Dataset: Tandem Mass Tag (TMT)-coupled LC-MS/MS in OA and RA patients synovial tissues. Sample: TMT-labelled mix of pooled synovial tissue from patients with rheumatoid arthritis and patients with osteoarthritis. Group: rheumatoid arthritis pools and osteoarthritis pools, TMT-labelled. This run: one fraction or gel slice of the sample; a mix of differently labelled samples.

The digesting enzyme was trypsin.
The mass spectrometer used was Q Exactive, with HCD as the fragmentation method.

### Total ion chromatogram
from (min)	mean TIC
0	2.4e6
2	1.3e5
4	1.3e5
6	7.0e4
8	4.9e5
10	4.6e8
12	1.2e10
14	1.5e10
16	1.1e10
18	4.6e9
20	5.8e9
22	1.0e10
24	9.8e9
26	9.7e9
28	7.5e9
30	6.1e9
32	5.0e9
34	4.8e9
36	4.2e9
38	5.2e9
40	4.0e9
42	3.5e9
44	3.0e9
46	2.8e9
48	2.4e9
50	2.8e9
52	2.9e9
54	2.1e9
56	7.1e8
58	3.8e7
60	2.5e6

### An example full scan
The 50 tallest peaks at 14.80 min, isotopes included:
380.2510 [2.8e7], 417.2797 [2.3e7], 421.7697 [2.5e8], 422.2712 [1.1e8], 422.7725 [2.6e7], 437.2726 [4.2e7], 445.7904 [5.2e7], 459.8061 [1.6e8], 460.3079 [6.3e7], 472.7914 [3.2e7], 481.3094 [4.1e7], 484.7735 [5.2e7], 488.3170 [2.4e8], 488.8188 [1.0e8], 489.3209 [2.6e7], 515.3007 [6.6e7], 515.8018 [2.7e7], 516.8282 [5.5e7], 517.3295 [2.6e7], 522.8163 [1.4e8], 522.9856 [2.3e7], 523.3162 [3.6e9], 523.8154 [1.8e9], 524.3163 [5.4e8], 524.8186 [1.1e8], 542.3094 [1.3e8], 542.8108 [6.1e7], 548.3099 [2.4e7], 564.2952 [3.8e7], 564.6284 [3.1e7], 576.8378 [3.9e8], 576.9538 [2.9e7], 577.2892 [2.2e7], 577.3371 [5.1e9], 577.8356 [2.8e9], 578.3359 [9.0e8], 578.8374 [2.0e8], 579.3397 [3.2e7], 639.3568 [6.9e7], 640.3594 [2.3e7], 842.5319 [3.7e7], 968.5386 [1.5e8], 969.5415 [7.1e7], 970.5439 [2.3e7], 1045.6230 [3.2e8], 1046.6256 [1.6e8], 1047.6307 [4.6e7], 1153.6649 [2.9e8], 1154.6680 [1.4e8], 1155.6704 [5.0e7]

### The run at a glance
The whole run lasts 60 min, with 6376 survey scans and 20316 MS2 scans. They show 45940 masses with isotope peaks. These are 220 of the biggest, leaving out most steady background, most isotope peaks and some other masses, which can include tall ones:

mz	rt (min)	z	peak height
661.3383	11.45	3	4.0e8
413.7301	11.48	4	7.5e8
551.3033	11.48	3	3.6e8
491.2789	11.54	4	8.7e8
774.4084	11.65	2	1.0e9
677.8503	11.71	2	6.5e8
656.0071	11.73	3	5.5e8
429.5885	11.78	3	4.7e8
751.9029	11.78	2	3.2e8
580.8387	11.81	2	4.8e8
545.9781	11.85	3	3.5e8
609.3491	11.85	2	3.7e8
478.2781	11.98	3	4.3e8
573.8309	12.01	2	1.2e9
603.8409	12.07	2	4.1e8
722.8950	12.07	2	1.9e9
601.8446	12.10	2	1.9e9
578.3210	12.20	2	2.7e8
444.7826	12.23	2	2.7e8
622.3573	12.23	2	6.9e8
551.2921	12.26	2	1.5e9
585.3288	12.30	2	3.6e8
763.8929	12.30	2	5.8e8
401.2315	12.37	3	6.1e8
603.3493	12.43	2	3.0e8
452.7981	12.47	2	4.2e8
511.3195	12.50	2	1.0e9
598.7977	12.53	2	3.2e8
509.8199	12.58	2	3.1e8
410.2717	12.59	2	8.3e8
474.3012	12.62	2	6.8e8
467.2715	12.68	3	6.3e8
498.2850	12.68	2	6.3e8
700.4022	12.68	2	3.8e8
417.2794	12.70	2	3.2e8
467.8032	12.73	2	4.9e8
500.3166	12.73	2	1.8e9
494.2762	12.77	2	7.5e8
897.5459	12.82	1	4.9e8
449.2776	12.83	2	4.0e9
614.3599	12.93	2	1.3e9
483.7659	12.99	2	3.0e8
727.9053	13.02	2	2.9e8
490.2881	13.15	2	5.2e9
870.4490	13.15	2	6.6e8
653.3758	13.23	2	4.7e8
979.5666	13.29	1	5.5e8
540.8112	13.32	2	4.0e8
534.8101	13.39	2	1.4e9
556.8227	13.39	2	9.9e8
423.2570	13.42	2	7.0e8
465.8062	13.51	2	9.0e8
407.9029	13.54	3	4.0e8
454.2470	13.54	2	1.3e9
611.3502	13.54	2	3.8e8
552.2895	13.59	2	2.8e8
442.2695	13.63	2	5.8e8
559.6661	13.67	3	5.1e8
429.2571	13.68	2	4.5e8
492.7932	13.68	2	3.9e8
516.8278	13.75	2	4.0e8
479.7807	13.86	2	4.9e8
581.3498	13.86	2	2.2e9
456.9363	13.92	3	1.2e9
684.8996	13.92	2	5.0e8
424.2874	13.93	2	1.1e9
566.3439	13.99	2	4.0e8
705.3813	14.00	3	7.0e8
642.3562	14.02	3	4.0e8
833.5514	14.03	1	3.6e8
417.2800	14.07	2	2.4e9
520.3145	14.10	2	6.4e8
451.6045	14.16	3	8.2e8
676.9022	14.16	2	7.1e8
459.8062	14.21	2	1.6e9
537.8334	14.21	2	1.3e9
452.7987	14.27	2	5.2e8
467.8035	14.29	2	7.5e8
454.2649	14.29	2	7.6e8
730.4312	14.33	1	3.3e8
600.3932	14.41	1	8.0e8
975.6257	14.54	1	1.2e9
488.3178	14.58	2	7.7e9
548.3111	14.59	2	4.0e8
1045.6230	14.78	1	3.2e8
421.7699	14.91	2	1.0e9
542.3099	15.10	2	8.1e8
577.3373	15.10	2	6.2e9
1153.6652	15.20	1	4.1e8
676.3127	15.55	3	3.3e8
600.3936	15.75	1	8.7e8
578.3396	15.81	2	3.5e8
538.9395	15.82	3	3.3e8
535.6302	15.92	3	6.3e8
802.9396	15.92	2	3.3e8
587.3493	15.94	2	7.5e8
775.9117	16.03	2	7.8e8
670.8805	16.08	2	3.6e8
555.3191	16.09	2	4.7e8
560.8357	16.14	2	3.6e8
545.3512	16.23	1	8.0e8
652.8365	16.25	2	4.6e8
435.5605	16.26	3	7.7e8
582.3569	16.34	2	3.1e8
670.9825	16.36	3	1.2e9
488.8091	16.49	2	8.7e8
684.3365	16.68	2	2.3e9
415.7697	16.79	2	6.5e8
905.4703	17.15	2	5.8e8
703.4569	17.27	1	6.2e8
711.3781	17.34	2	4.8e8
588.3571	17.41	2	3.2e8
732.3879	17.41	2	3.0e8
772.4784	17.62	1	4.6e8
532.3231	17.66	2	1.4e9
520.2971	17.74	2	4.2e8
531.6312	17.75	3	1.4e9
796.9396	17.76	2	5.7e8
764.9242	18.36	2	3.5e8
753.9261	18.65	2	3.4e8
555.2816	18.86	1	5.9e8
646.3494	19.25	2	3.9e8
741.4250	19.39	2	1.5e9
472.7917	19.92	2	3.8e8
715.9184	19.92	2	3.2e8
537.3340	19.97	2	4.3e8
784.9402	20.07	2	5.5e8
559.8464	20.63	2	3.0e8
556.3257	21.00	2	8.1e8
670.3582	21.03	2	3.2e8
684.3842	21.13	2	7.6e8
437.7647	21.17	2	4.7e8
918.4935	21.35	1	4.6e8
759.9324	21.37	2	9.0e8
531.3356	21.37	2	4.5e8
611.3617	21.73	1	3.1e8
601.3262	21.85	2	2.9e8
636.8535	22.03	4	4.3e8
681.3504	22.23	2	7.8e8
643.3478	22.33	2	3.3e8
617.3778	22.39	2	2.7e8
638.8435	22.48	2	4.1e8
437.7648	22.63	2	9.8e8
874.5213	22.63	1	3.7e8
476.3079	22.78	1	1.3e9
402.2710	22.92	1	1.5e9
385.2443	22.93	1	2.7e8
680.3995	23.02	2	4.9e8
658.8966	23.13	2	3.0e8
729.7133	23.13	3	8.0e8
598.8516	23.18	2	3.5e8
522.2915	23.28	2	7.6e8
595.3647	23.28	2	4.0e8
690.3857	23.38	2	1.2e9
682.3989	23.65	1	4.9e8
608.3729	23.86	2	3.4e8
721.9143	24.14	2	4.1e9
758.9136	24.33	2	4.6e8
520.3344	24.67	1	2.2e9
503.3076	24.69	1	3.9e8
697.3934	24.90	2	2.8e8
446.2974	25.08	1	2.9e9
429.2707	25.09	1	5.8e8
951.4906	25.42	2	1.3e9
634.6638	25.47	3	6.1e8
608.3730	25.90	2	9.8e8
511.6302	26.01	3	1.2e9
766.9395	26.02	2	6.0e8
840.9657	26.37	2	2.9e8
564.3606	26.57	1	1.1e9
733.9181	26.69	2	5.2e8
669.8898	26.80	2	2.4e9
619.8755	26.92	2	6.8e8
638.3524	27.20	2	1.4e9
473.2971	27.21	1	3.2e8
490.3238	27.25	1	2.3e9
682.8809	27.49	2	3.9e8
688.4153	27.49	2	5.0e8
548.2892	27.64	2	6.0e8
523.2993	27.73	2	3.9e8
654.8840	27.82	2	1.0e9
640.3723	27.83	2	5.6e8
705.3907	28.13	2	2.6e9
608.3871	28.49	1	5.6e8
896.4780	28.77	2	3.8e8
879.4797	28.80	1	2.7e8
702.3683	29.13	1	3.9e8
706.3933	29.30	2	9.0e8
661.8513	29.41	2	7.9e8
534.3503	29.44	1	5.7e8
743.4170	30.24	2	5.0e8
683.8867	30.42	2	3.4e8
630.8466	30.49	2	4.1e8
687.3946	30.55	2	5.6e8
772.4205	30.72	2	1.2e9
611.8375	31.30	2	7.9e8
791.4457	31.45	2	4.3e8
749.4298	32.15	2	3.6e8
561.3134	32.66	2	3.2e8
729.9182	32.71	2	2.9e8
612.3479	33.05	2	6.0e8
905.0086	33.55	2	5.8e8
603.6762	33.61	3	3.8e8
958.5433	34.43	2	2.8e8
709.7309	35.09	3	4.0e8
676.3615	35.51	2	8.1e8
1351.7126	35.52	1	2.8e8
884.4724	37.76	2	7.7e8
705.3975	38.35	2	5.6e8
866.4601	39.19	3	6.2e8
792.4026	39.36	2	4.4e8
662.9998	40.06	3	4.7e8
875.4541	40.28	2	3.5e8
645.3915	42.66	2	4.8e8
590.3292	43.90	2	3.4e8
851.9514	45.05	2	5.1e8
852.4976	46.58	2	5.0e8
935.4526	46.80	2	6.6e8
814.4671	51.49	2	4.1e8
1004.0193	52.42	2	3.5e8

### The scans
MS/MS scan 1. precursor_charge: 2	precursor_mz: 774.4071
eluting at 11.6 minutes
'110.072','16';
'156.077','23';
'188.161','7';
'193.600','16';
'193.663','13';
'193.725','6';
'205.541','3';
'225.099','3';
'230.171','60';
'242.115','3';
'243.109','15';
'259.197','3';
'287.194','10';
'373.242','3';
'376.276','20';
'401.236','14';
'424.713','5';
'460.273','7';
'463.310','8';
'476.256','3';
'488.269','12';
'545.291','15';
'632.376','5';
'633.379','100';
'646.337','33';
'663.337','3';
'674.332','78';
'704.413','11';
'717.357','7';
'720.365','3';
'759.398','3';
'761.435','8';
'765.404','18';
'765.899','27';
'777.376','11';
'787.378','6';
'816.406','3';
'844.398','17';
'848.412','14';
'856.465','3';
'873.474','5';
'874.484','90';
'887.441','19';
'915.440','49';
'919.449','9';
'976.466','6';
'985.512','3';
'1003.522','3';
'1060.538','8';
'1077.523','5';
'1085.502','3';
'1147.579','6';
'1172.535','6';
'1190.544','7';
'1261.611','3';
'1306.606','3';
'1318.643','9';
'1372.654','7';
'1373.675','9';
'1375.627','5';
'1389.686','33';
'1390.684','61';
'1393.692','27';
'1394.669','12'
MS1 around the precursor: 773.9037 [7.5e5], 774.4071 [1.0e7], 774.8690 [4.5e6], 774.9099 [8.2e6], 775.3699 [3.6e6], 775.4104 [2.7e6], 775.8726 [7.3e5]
Likeliest peptide: [+229.1629]-GNSGEP[+15.9949]GAP[+15.9949]GSK[+229.1629]
Match confidence: likely
Other possibilities: none
Peaks accounted for: cleaved tag (230.17), P[+15.9949]GA internal (242.12), a1 (259.20), b1 (287.19), a2 (373.24), y1 (376.28), b2 (401.24), a3 (460.27), y2 (463.31), b3 (488.27), b4 (545.29), y4 (633.38), a5 (646.34), b5 (674.33), y5 (704.41), y6 (761.44), prec-H2O++ (765.40), prec-NH3++ (765.90), b6 (787.38), a7 (816.41), b7 (844.40), y7-H2O (856.47), y7 (874.48), a8 (887.44), b8 (915.44), y8-H2O (985.51), y8 (1003.52), y9 (1060.54), b10 (1085.50), y10 (1147.58), b11 (1172.54), y11 (1261.61)

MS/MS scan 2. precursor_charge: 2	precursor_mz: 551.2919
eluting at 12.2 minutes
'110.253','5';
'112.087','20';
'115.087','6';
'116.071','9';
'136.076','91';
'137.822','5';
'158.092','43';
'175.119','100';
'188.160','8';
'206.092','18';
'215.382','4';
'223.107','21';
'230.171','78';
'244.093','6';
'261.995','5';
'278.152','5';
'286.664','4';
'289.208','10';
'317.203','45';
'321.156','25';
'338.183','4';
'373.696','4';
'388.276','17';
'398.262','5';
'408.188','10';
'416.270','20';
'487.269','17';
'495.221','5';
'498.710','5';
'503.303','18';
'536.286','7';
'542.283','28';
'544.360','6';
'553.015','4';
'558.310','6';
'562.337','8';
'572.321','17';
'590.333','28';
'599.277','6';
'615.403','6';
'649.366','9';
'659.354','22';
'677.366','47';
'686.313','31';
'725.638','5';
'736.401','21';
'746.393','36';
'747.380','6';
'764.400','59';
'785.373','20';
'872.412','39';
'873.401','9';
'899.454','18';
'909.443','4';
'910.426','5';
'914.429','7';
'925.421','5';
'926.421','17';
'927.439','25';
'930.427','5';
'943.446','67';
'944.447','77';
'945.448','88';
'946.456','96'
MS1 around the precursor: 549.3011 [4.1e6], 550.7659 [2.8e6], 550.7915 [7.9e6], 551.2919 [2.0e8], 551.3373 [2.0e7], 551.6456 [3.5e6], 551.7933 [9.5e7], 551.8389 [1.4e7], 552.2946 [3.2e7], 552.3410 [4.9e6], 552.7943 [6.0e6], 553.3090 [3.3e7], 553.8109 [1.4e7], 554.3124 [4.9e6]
Likeliest peptide: [+229.1629]-SVSSSSYR
Match confidence: near certain
Other possibilities: none
Peaks accounted for: R-NH3 immonium (112.09), Y immonium (136.08), y1-NH3 (158.09), y1 (175.12), cleaved tag (230.17), a1 (289.21), b1 (317.20), y2-NH3 (321.16), y2 (338.18), a2 (388.28), b2-H2O (398.26), y3-NH3 (408.19), b2 (416.27), y4-NH3 (495.22), b3 (503.30), prec-H2O++ (542.28), a4 (562.34), b4-H2O (572.32), b4 (590.33), y5 (599.28), b5-H2O (659.35), b5 (677.37), y6 (686.31), a6 (736.40), b6-H2O (746.39), b6 (764.40), y7 (785.37), b7-H2O (909.44)

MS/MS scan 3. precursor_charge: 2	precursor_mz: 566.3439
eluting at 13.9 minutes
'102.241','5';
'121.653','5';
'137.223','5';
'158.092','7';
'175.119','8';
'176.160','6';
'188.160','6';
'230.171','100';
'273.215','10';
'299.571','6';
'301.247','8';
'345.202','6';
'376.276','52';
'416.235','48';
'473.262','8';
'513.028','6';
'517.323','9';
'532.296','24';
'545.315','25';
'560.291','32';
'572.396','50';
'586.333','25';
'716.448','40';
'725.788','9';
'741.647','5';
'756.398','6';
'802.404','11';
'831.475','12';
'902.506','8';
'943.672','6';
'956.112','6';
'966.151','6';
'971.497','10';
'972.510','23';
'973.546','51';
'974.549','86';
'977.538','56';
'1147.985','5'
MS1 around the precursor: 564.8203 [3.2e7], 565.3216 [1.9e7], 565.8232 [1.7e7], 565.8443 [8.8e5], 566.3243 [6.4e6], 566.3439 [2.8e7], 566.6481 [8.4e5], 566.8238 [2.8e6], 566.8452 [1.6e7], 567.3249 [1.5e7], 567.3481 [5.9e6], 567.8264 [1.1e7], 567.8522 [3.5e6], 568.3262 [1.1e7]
Likeliest peptide: [+229.1629]-ADGSPVK[+229.1629]
Match confidence: near certain
Other possibilities: none
Peaks accounted for: cleaved tag (230.17), a1 (273.22), y1 (376.28), b2 (416.24), b3 (473.26), a4 (532.30), b4 (560.29), y3 (572.40), y5 (716.45), b6 (756.40), y6 (831.48)

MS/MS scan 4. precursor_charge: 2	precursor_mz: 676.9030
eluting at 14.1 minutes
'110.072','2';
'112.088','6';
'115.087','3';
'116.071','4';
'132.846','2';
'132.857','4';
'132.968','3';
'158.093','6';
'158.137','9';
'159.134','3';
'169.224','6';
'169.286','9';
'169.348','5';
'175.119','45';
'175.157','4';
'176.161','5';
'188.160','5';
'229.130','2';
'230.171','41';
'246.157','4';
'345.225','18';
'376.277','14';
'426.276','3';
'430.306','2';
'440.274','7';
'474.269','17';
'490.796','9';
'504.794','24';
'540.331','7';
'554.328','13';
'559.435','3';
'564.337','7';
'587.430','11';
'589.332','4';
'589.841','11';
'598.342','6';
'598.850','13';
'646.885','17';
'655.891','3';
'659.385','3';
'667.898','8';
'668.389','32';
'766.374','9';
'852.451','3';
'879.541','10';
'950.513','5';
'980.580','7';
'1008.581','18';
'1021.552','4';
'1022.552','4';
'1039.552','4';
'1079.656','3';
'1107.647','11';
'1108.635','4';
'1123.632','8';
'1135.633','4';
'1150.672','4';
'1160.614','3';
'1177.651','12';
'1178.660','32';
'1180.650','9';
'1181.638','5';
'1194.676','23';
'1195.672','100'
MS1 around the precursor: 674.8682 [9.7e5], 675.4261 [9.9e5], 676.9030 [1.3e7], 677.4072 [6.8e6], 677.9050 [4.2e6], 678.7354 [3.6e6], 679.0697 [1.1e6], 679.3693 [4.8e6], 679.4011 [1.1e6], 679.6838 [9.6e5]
Likeliest peptide: [+229.1629]-K[+229.1629]YEEVAR
Match confidence: near certain
Other possibilities: none
Peaks accounted for: R-NH3 immonium (112.09), y1-NH3 (158.09), y1 (175.12), y2-NH3 (229.13), cleaved tag (230.17), y2 (246.16), y3 (345.23), y4 (474.27), b4++ (504.79), b5++ (554.33), a1 (559.44), b1 (587.43), b6++ (589.84), prec-H2O++ (667.90), prec-NH3++ (668.39), y6 (766.37), b3 (879.54), a4 (980.58), b4 (1008.58), a5 (1079.66), b5 (1107.65)

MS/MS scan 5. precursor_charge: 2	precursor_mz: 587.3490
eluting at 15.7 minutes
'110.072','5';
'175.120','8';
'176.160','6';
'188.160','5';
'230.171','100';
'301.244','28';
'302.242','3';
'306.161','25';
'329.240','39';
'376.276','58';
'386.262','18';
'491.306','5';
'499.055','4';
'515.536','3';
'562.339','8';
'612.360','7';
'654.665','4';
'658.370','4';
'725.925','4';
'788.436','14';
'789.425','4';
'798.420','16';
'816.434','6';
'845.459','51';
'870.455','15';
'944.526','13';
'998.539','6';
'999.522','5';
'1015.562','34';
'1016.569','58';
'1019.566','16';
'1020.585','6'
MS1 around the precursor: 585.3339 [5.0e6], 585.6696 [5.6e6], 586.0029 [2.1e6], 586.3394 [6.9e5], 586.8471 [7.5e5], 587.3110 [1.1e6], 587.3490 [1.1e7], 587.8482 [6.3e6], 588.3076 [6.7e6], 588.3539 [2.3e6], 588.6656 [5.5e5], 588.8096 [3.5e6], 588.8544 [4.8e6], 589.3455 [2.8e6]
Likeliest peptide: [+229.1629]-VGPEADK[+229.1629]
Match confidence: near certain
Other possibilities: none
Peaks accounted for: cleaved tag (230.17), a1 (301.24), b1 (329.24), y1 (376.28), b2 (386.26), y2 (491.31), y3 (562.34), b4 (612.36), y5 (788.44), b6 (798.42), y6 (845.46)

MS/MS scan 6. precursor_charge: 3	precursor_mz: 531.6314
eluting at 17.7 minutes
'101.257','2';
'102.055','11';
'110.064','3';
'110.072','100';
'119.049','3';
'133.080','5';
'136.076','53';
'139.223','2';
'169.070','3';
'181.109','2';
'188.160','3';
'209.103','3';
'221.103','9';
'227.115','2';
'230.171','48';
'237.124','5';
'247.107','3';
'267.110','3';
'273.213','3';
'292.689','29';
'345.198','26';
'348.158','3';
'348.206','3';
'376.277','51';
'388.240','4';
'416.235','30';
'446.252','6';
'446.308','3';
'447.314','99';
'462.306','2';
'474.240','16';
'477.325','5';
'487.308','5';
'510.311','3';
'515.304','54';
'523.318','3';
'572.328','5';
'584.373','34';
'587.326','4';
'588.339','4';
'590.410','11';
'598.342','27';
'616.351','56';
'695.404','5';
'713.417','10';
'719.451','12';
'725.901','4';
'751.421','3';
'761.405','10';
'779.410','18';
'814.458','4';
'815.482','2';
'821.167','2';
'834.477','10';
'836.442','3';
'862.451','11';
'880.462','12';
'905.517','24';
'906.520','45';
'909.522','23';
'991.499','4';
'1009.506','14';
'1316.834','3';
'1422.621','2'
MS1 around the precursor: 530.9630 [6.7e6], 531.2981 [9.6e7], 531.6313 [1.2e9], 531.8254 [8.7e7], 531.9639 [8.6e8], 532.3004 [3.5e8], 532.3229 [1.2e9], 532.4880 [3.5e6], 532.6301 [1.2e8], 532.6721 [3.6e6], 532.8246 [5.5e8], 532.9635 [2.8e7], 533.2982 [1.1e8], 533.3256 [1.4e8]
Likeliest peptide: [+229.1629]-DAVTYTEHAK[+229.1629]
Match confidence: near certain
Other possibilities: none
Peaks accounted for: E immonium (102.06), H immonium (110.07), Y immonium (136.08), HA-CO internal (181.11), HA internal (209.10), cleaved tag (230.17), EH internal (267.11), y3++ (292.69), b1 (345.20), y4-H2O++ (348.21), y1 (376.28), a2 (388.24), b2 (416.24), y2 (447.31), a3 (487.31), b3 (515.30), y3 (584.37), b4-H2O (598.34), b4 (616.35), y4-H2O (695.40), y4 (713.42), a5 (751.42), b5-H2O (761.41), b5 (779.41), y5 (814.46), b6-H2O (862.45), b6 (880.46), b7-H2O (991.50), b7 (1009.51)

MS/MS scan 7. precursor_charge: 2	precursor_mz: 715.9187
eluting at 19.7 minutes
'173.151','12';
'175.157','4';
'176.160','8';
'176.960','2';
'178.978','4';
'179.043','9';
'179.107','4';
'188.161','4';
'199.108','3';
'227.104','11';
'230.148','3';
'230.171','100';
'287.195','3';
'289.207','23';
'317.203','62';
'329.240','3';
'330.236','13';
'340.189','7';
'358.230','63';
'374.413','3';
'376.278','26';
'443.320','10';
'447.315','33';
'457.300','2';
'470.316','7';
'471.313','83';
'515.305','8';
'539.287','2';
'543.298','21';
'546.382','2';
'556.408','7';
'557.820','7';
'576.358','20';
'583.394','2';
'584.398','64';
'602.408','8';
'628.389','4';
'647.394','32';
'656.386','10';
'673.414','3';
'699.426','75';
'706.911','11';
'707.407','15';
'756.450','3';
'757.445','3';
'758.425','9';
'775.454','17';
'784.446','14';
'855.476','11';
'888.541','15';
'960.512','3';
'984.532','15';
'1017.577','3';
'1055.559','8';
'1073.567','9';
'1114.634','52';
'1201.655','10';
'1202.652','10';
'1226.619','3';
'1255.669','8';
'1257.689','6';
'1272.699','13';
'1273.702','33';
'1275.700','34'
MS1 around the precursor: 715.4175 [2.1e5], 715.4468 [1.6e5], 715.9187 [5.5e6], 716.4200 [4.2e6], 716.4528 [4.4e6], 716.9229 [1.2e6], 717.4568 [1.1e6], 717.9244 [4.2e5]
Likeliest peptide: [+229.1629]-SPELQAEAK[+229.1629]
Match confidence: near certain
Other possibilities: none
Peaks accounted for: cleaved tag (230.17), a1 (289.21), b1 (317.20), PEL internal (340.19), y1 (376.28), y2 (447.32), a3 (515.31), PELQA internal (539.29), b3 (543.30), y8++ (557.82), y3 (576.36), a4 (628.39), y4 (647.39), b4 (656.39), prec-H2O++ (706.91), prec-NH3++ (707.41), a5 (756.45), y5-H2O (757.45), y5-NH3 (758.43), y5 (775.45), b5 (784.45), b6 (855.48), y6 (888.54), b7 (984.53), y7 (1017.58), b8 (1055.56), y8 (1114.63)

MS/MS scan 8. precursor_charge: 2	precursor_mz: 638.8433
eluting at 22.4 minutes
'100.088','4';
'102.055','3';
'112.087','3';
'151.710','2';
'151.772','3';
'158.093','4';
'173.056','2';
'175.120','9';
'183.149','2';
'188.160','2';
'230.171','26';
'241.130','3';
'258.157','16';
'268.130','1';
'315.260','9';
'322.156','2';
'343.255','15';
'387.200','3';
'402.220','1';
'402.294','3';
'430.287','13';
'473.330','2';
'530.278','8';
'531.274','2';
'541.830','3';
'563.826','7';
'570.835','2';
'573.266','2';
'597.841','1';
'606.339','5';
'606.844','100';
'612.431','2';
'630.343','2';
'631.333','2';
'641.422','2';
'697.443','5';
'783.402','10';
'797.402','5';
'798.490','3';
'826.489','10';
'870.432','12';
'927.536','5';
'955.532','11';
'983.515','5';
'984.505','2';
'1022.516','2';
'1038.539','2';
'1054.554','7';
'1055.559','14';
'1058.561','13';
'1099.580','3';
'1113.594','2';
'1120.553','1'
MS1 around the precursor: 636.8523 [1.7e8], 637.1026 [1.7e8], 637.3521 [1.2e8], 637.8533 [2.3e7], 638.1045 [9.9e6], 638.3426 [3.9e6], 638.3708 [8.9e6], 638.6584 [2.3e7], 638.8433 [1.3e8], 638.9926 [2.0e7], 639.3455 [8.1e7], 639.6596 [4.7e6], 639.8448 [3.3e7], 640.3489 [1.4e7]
Likeliest peptide: [+229.1629]-LSPLGEEM[+15.9949]R
Match confidence: near certain
Other possibilities: none
Peaks accounted for: E immonium (102.06), R-NH3 immonium (112.09), y1-NH3 (158.09), y1 (175.12), cleaved tag (230.17), y2-CH4SO (258.16), a1 (315.26), y2 (322.16), b1 (343.26), y3-CH4SO (387.20), a2 (402.29), b2 (430.29), y5-CH4SO (573.27), prec-CH4SO++ (606.84), b5 (697.44), y7-CH4SO (783.40), a6 (798.49), b6 (826.49), y8-CH4SO (870.43), a7 (927.54), b7 (955.53)

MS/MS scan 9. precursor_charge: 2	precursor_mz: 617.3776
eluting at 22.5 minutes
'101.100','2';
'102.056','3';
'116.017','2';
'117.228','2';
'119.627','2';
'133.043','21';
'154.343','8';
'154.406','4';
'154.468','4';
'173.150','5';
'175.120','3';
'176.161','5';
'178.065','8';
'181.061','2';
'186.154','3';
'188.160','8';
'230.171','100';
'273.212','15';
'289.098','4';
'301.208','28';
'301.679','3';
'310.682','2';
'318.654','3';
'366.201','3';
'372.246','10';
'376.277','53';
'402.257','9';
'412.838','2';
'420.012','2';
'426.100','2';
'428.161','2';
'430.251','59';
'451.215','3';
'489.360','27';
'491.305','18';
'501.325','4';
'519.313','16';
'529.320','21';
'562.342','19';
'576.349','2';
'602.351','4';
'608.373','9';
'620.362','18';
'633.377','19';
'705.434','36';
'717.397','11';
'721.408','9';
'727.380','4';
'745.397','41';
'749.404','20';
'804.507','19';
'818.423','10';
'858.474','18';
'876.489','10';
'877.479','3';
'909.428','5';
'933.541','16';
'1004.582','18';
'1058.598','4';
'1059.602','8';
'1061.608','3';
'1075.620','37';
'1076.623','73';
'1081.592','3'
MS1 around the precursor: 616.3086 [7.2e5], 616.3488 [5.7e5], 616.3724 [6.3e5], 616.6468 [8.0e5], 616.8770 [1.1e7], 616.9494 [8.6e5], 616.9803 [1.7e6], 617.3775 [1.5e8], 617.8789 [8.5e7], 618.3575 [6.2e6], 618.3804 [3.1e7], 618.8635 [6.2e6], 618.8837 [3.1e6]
Likeliest peptide: [+229.1629]-AEVSELK[+229.1629]
Match confidence: very likely
Other possibilities: none
Peaks accounted for: E immonium (102.06), cleaved tag (230.17), a1 (273.21), b1 (301.21), y1 (376.28), a2 (402.26), b2 (430.25), y2 (489.36), a3 (501.33), b3 (529.32), prec-H2O++ (608.37), y4 (705.43), a5 (717.40), b5-H2O (727.38), b5 (745.40), y5 (804.51), b6 (858.47), y6 (933.54)

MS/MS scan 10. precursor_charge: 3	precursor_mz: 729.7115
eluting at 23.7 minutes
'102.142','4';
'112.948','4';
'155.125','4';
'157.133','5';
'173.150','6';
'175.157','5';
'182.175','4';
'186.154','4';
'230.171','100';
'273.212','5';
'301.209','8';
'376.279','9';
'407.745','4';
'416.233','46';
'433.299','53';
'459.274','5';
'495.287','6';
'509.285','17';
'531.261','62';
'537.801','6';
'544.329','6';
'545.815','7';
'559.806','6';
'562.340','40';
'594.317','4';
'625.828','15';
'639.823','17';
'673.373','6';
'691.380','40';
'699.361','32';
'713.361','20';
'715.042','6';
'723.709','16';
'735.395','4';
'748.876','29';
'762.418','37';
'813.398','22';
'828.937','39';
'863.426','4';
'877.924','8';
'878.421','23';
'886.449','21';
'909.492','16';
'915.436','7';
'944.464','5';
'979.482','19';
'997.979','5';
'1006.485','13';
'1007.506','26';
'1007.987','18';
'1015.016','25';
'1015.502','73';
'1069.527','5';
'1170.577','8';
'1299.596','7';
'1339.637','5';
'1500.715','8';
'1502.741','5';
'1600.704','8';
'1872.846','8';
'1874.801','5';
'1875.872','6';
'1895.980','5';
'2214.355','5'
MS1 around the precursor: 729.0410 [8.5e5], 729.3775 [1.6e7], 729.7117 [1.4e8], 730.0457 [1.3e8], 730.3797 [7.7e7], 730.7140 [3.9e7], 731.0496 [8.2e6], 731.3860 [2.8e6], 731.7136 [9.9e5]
Likeliest peptide: [+229.1629]-ADDK[+229.1629]ETC[+57.0215]FAEEGK[+229.1629]
Match confidence: near certain
Other possibilities: none
Peaks accounted for: cleaved tag (230.17), a1 (273.21), b1 (301.21), y1 (376.28), b2 (416.23), y2 (433.30), b5++ (509.29), b3 (531.26), y3-H2O (544.33), b6++ (559.81), y3 (562.34), b7++ (639.82), y4-H2O (673.37), y4 (691.38), b8++ (713.36), prec-H2O+++ (723.71), b9++ (748.88), y5 (762.42), b10++ (813.40), y10++ (828.94), b11++ (877.92), y11++ (886.45), y6 (909.49), y7 (1069.53), y8 (1170.58), y9 (1299.60)

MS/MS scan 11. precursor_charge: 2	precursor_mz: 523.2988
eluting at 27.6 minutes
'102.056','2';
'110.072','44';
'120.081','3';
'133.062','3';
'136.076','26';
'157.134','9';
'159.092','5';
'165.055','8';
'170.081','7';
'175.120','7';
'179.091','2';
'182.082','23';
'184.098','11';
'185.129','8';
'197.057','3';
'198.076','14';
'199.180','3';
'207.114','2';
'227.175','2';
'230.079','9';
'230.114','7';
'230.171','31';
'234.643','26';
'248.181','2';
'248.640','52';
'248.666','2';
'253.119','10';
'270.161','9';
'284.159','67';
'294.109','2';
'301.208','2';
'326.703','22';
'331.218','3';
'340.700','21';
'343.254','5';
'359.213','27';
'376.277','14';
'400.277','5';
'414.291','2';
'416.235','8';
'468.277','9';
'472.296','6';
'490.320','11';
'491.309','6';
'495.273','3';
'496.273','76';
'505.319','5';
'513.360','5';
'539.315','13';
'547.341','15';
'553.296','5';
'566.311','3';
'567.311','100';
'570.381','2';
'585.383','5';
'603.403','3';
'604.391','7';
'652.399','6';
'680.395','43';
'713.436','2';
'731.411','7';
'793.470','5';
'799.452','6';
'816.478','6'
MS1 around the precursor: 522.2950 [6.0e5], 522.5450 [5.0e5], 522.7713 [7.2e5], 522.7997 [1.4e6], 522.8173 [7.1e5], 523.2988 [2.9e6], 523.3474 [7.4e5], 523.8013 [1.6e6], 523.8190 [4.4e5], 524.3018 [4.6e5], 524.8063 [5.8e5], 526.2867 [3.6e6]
Likeliest peptide: [+229.1629]-EHALLAY
Match confidence: near certain
Other possibilities: none
Peaks accounted for: E immonium (102.06), H immonium (110.07), Y immonium (136.08), AL-CO internal (157.13), y1 (182.08), AL internal (185.13), LL-CO internal (199.18), LL internal (227.18), cleaved tag (230.17), y2 (253.12), a1 (331.22), b4++ (340.70), b1 (359.21), a2 (468.28), b2 (496.27), a3 (539.32), b3 (567.31), a4 (652.40), b4 (680.40)

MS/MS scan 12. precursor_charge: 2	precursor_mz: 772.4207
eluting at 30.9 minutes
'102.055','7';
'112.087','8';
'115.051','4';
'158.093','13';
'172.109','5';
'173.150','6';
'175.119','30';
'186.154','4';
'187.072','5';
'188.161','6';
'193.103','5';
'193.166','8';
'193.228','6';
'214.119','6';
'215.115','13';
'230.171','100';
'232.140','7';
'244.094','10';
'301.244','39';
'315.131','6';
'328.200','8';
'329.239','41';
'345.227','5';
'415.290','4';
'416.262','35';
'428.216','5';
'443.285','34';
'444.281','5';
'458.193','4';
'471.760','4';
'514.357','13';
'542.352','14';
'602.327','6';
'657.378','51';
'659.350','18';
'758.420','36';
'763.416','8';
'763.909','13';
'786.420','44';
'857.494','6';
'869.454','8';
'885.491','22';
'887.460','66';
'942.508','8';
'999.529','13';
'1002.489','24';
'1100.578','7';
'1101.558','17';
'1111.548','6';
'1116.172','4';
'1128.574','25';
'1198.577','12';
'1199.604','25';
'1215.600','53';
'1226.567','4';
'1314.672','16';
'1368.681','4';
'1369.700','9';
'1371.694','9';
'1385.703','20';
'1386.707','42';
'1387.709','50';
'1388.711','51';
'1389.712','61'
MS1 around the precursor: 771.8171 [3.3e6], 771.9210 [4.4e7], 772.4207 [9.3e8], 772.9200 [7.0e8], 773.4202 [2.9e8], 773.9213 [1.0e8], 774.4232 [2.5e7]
Likeliest peptide: [+229.1629]-VNVDEVGGEALGR
Match confidence: near certain
Other possibilities: none
Peaks accounted for: E immonium (102.06), R-NH3 immonium (112.09), GG internal (115.05), y1-NH3 (158.09), y1 (175.12), GE internal (187.07), NV internal (214.12), y2-NH3 (215.12), cleaved tag (230.17), y2 (232.14), GGE internal (244.09), a1 (301.24), GGEA internal (315.13), y3-NH3 (328.20), b1 (329.24), y3 (345.23), a2 (415.29), y4 (416.26), b2 (443.29), a3 (514.36), b3 (542.35), y6 (602.33), b4 (657.38), y7 (659.35), y8 (758.42), prec-H2O++ (763.42), prec-NH3++ (763.91), b5 (786.42), a6 (857.49), y9-H2O (869.45), b6 (885.49), y9 (887.46), b7 (942.51), b8 (999.53), y10 (1002.49), a9 (1100.58), y11 (1101.56), b9-NH3 (1111.55), b9 (1128.57), y12-NH3 (1198.58), b10 (1199.60), y12 (1215.60)

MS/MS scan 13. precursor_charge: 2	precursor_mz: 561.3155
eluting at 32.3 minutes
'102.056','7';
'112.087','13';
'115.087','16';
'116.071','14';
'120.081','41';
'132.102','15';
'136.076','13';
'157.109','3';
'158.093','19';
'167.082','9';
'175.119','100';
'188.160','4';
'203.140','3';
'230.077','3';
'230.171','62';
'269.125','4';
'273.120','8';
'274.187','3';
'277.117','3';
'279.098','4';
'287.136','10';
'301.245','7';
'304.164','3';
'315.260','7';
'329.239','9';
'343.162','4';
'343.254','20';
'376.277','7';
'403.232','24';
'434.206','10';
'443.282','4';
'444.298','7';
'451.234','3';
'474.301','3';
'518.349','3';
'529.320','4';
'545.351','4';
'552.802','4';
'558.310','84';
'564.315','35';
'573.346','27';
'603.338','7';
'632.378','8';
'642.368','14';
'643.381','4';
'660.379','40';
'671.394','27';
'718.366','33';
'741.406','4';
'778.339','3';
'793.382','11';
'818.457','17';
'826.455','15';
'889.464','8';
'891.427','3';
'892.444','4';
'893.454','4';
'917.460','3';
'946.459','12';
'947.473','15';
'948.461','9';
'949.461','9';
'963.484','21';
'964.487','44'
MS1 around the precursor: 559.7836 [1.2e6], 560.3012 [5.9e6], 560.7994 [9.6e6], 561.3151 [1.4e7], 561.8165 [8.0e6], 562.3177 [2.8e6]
Likeliest peptide: [+229.1629]-VNDIFER
Match confidence: near certain
Other possibilities: none
Peaks accounted for: E immonium (102.06), R-NH3 immonium (112.09), F immonium (120.08), y1-H2O (157.11), y1-NH3 (158.09), y1 (175.12), ND internal (230.08), cleaved tag (230.17), FE internal (277.12), y2-NH3 (287.14), a1 (301.25), y2 (304.16), b1 (329.24), NDI internal (343.16), y3-NH3 (434.21), b2 (443.28), y3 (451.23), prec-NH3++ (552.80), b3 (558.31), y4 (564.32), b4 (671.39), y6 (793.38), b5 (818.46)

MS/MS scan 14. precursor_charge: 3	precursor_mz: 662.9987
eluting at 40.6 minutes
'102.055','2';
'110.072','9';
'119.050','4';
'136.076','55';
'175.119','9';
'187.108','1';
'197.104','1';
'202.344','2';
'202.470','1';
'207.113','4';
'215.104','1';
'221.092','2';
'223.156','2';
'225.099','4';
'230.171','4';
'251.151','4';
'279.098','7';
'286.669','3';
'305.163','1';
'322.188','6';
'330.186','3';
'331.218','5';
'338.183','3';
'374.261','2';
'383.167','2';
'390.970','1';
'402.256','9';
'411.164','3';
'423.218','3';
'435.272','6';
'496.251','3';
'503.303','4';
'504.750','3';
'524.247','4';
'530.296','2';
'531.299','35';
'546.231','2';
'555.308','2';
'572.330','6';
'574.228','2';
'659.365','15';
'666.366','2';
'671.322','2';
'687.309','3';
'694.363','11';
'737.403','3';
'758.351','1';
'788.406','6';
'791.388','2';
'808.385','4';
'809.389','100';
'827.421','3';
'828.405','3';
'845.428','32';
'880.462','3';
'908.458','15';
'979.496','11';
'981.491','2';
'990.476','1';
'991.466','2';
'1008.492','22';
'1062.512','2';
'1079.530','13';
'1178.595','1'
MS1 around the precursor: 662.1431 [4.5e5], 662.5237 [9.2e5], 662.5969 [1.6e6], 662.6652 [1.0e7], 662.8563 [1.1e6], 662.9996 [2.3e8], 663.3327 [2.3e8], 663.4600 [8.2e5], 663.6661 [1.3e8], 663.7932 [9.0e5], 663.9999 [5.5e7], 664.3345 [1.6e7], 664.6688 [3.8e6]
Likeliest peptide: [+229.1629]-TAEYDVAYGESHLFR
Match confidence: near certain
Other possibilities: none
Peaks accounted for: E immonium (102.06), H immonium (110.07), Y immonium (136.08), y1 (175.12), DV-CO internal (187.11), SH-CO internal (197.10), DV internal (215.10), YG internal (221.09), HL-CO internal (223.16), SH internal (225.10), cleaved tag (230.17), HL internal (251.15), YD internal (279.10), y4++ (286.67), y2-NH3 (305.16), y2 (322.19), y5++ (330.19), b1 (331.22), SHL internal (338.18), a2 (374.26), b2 (402.26), GESH internal (411.16), y7++ (423.22), y3 (435.27), a3 (503.30), y8++ (504.75), b3 (531.30), y4-NH3 (555.31), y4 (572.33), y5 (659.37), a4 (666.37), b4 (694.36), y6 (788.41), b5 (809.39), y7-H2O (827.42), y7-NH3 (828.41), y7 (845.43), a6 (880.46), b6 (908.46), b7 (979.50), y8-H2O (990.48), y8-NH3 (991.47), y8 (1008.49), y9-NH3 (1062.51), y9 (1079.53), y10 (1178.60)

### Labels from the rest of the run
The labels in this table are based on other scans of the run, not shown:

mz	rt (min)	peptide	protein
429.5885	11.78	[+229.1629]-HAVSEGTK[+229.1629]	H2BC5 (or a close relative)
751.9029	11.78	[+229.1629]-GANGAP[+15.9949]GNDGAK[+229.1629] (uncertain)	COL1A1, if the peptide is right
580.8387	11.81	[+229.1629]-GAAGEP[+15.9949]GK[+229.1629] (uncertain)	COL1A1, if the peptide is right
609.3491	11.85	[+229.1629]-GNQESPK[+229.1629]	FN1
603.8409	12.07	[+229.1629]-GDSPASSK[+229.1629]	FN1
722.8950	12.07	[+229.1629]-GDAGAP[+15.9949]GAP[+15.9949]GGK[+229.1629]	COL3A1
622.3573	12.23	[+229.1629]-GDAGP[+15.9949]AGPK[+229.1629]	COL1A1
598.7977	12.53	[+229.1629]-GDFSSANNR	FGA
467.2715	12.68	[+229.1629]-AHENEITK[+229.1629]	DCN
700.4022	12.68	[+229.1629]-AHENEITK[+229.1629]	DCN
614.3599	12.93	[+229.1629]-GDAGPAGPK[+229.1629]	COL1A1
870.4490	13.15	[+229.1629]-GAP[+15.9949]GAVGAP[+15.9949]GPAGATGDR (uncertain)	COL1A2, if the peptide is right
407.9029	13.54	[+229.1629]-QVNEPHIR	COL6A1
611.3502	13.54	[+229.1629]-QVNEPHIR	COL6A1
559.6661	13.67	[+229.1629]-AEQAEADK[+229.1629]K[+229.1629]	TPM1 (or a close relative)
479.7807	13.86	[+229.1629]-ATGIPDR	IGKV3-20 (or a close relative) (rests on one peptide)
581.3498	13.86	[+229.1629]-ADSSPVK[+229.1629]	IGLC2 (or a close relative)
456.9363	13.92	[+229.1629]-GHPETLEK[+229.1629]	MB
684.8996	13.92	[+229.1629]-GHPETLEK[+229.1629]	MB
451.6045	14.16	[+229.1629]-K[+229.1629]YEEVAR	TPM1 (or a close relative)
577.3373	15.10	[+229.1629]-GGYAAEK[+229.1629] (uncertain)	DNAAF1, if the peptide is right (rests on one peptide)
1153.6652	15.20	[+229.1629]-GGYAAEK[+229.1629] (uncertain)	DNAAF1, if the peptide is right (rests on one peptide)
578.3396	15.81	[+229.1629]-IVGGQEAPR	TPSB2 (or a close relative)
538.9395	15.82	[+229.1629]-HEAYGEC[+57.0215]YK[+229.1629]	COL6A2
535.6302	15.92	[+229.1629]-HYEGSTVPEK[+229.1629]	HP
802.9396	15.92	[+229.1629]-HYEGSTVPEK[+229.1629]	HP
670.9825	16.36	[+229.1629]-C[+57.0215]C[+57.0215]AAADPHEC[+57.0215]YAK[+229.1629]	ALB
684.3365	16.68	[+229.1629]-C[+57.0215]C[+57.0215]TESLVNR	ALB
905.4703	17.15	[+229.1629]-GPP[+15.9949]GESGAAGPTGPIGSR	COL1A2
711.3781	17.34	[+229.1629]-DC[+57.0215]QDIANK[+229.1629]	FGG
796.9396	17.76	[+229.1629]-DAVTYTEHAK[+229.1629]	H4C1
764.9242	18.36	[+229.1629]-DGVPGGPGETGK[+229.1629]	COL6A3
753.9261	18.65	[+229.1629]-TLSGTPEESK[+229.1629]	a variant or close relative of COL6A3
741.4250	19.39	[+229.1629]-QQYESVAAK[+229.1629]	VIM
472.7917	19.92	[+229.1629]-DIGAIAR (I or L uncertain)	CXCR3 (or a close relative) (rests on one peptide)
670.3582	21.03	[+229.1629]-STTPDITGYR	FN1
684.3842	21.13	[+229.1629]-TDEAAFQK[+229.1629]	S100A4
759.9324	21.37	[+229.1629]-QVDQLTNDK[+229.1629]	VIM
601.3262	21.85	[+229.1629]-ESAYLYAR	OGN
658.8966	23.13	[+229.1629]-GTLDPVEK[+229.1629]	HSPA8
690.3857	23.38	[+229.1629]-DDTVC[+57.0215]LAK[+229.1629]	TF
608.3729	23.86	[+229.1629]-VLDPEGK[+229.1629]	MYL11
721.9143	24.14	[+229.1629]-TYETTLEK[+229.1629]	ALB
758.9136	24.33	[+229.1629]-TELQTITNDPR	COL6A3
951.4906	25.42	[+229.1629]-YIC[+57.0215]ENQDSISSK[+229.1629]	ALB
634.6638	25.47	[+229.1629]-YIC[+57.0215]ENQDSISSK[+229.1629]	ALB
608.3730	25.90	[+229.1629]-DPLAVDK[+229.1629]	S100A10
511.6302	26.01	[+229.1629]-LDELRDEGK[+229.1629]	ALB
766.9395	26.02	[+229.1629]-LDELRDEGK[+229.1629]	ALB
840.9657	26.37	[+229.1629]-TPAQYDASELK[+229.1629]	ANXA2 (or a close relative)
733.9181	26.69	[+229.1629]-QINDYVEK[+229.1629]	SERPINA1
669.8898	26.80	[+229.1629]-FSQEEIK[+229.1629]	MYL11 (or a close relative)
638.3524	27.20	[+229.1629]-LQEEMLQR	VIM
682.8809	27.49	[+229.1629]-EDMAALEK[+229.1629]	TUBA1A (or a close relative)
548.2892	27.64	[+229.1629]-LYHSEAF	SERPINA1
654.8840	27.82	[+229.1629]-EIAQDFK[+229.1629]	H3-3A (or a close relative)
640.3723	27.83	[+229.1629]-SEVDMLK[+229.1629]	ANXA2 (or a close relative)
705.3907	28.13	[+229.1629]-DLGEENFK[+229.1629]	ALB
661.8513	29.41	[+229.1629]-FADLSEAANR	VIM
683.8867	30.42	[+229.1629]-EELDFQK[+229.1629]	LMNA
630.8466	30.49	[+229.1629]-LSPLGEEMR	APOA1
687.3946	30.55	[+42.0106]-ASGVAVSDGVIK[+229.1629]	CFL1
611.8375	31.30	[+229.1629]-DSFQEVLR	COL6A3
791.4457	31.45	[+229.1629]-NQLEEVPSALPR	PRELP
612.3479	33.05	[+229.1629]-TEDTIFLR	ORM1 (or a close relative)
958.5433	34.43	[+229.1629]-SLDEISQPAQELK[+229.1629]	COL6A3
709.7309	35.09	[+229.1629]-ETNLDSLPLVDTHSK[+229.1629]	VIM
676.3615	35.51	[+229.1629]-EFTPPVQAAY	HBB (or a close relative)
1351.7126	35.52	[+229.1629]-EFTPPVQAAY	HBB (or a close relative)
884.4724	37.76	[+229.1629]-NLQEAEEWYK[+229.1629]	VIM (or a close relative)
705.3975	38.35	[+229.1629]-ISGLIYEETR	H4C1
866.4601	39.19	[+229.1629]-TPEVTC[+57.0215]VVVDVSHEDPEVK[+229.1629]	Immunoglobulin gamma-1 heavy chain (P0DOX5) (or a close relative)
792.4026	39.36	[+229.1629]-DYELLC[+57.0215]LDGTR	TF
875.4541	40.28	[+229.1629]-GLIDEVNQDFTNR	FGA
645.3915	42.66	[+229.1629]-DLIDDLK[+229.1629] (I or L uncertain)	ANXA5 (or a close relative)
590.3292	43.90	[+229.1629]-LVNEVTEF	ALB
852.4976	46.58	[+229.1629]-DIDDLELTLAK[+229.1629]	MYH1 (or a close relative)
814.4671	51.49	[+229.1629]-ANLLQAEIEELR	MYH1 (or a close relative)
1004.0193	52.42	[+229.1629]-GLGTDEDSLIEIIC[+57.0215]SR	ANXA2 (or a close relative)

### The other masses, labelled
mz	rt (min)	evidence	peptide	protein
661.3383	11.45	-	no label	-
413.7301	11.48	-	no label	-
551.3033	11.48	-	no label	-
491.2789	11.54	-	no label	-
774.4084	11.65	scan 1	[+229.1629]-GNSGEP[+15.9949]GAP[+15.9949]GSK[+229.1629] (uncertain)	COL1A1, if the peptide is right
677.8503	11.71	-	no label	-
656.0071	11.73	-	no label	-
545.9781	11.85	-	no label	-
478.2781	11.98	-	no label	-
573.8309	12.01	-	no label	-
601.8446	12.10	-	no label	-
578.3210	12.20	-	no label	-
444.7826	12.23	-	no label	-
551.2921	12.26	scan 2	[+229.1629]-SVSSSSYR	VIM
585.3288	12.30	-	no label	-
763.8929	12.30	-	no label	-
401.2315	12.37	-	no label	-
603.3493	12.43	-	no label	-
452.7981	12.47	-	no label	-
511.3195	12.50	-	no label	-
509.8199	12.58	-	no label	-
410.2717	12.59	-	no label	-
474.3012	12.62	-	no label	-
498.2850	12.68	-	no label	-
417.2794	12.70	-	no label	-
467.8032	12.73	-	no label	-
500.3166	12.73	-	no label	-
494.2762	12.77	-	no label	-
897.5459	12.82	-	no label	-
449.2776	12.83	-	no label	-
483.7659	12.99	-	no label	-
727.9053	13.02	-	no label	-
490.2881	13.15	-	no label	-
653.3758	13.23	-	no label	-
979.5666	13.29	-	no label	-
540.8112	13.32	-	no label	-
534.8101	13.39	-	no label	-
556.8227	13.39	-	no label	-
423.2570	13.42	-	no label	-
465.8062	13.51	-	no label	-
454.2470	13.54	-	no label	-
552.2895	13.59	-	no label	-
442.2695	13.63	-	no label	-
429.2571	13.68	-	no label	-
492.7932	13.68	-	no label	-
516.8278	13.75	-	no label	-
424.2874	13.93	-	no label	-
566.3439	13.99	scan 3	[+229.1629]-ADGSPVK[+229.1629]	Immunoglobulin lambda-1 light chain (P0DOX8) (or a close relative)
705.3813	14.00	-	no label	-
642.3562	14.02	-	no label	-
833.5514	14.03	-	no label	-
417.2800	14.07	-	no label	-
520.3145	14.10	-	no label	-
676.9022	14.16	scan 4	[+229.1629]-K[+229.1629]YEEVAR	TPM1 (or a close relative)
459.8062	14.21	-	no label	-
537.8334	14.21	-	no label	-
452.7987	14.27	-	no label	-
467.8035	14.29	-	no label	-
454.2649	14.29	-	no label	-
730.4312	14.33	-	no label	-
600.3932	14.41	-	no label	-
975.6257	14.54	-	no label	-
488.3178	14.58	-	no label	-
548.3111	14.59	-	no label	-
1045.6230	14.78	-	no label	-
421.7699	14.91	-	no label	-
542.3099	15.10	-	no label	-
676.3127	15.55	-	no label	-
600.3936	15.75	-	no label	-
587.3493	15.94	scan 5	[+229.1629]-VGPEADK[+229.1629]	FGG
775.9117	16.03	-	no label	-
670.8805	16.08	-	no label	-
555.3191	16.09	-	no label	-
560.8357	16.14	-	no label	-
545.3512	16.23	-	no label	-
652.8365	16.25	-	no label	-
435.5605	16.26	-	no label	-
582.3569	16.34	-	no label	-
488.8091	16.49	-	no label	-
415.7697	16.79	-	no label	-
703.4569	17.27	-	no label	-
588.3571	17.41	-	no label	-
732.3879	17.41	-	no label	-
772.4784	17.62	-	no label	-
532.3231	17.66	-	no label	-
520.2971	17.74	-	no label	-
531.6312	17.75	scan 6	[+229.1629]-DAVTYTEHAK[+229.1629]	H4C1
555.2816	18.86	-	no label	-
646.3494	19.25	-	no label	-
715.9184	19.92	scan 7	[+229.1629]-SPELQAEAK[+229.1629]	APOA2
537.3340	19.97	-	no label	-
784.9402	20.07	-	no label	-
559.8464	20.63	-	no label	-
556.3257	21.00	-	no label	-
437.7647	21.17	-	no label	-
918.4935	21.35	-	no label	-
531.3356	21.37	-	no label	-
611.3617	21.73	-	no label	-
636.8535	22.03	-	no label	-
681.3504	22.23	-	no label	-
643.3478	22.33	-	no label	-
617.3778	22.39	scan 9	[+229.1629]-AEVSELK[+229.1629]	TPM4 (or a close relative)
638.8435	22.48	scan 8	[+229.1629]-LSPLGEEM[+15.9949]R	APOA1
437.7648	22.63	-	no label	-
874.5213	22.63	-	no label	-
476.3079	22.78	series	likely a PEG-type polymer or detergent, in a series with steps of C2H4O	-
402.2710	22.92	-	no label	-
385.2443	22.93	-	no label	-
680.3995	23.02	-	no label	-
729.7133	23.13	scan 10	[+229.1629]-ADDK[+229.1629]ETC[+57.0215]FAEEGK[+229.1629]	ALB
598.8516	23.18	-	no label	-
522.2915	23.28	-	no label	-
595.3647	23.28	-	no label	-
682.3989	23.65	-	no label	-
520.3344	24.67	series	likely a PEG-type polymer or detergent, in a series with steps of C2H4O	-
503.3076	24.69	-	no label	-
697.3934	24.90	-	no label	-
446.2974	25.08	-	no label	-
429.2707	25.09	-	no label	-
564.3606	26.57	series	likely a PEG-type polymer or detergent, in a series with steps of C2H4O	-
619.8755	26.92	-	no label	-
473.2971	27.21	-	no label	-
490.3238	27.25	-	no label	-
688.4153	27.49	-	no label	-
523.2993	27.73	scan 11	[+229.1629]-EHALLAY	EEF1A1 (or a close relative)
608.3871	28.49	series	likely a PEG-type polymer or detergent, in a series with steps of C2H4O	-
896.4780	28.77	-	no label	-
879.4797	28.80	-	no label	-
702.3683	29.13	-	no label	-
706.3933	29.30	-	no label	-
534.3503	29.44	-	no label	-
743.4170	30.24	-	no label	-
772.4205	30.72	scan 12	[+229.1629]-VNVDEVGGEALGR	HBB (or a close relative)
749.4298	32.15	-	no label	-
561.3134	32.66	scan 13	[+229.1629]-VNDIFER	H2BC5 (or a close relative)
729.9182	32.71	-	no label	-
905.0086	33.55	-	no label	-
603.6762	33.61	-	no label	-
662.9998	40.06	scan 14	[+229.1629]-TAEYDVAYGESHLFR	COL6A1
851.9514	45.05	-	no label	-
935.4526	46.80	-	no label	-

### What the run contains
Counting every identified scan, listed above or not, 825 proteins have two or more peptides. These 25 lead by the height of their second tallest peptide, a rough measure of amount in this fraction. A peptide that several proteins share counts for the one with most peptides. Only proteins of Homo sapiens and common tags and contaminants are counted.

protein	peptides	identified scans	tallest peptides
Albumin (ALB, P02768)	47	162	4.1e9 2.6e9 2.3e9
Vimentin (VIM, P08670)	31	84	1.5e9 1.5e9 1.4e9
Collagen alpha-1(I) chain (COL1A1, P02452)	23	34	1.3e9 1.0e9 4.8e8
Hemoglobin subunit beta (HBB, P68871)	6	24	1.2e9 8.1e8 1.1e8
Collagen alpha-2(I) chain (COL1A2, P08123)	18	30	6.6e8 5.8e8 5.0e8
Histone H4 (H4C1, P62805)	4	13	1.4e9 5.6e8 1.1e8
Alpha-1-antitrypsin (SERPINA1, P01009)	11	20	6.0e8 5.2e8 2.6e8
Tropomyosin alpha-1 chain (TPM1, P09493)	12	26	8.2e8 5.1e8 2.0e8
Fibrinogen gamma chain (FGG, P02679)	14	27	7.5e8 4.8e8 2.7e8
Histone H2B type 1-D (H2BC5, P58876) (or a close relative)	3	5	3.6e9 4.7e8 3.2e8
Collagen alpha-3(VI) chain (COL6A3, P12111)	42	123	7.9e8 4.6e8 3.5e8
Serotransferrin (TF, P02787)	19	34	1.2e9 4.4e8 2.6e8
Actin, cytoplasmic 2 (ACTG1, P63261)	16	29	1.1e9 4.3e8 6.0e7
Myosin-1 (MYH1, P12882)	50	103	5.0e8 4.1e8 2.6e8
Collagen alpha-1(VI) chain (COL6A1, P12109)	17	36	4.7e8 4.0e8 8.8e7
Fibronectin (FN1, P02751)	34	64	4.1e8 3.7e8 3.2e8
Annexin A2 (ANXA2, P07355) (or a close relative)	7	24	5.6e8 3.5e8 2.9e8
Myosin regulatory light chain 11 (MYL11, Q96A32)	6	10	2.4e9 3.4e8 8.8e7
Fibrinogen alpha chain (FGA, P02671)	14	29	3.5e8 3.2e8 5.3e7
Collagen alpha-2(VI) chain (COL6A2, P12110)	5	11	3.3e8 2.9e8 2.1e8
Apolipoprotein A-I (APOA1, P02647)	7	14	4.1e8 2.7e8 2.3e8
Tubulin alpha-1A chain (TUBA1A, Q71U36) (or a close relative)	5	10	3.9e8 2.7e8 1.1e8
Myoglobin (MB, P02144)	6	9	5.0e8 2.6e8 1.0e7
Myosin-9 (MYH9, P35579)	39	72	2.9e8 2.3e8 1.2e8
Heat shock cognate 71 kDa protein (HSPA8, P11142)	10	15	3.0e8 2.3e8 1.4e8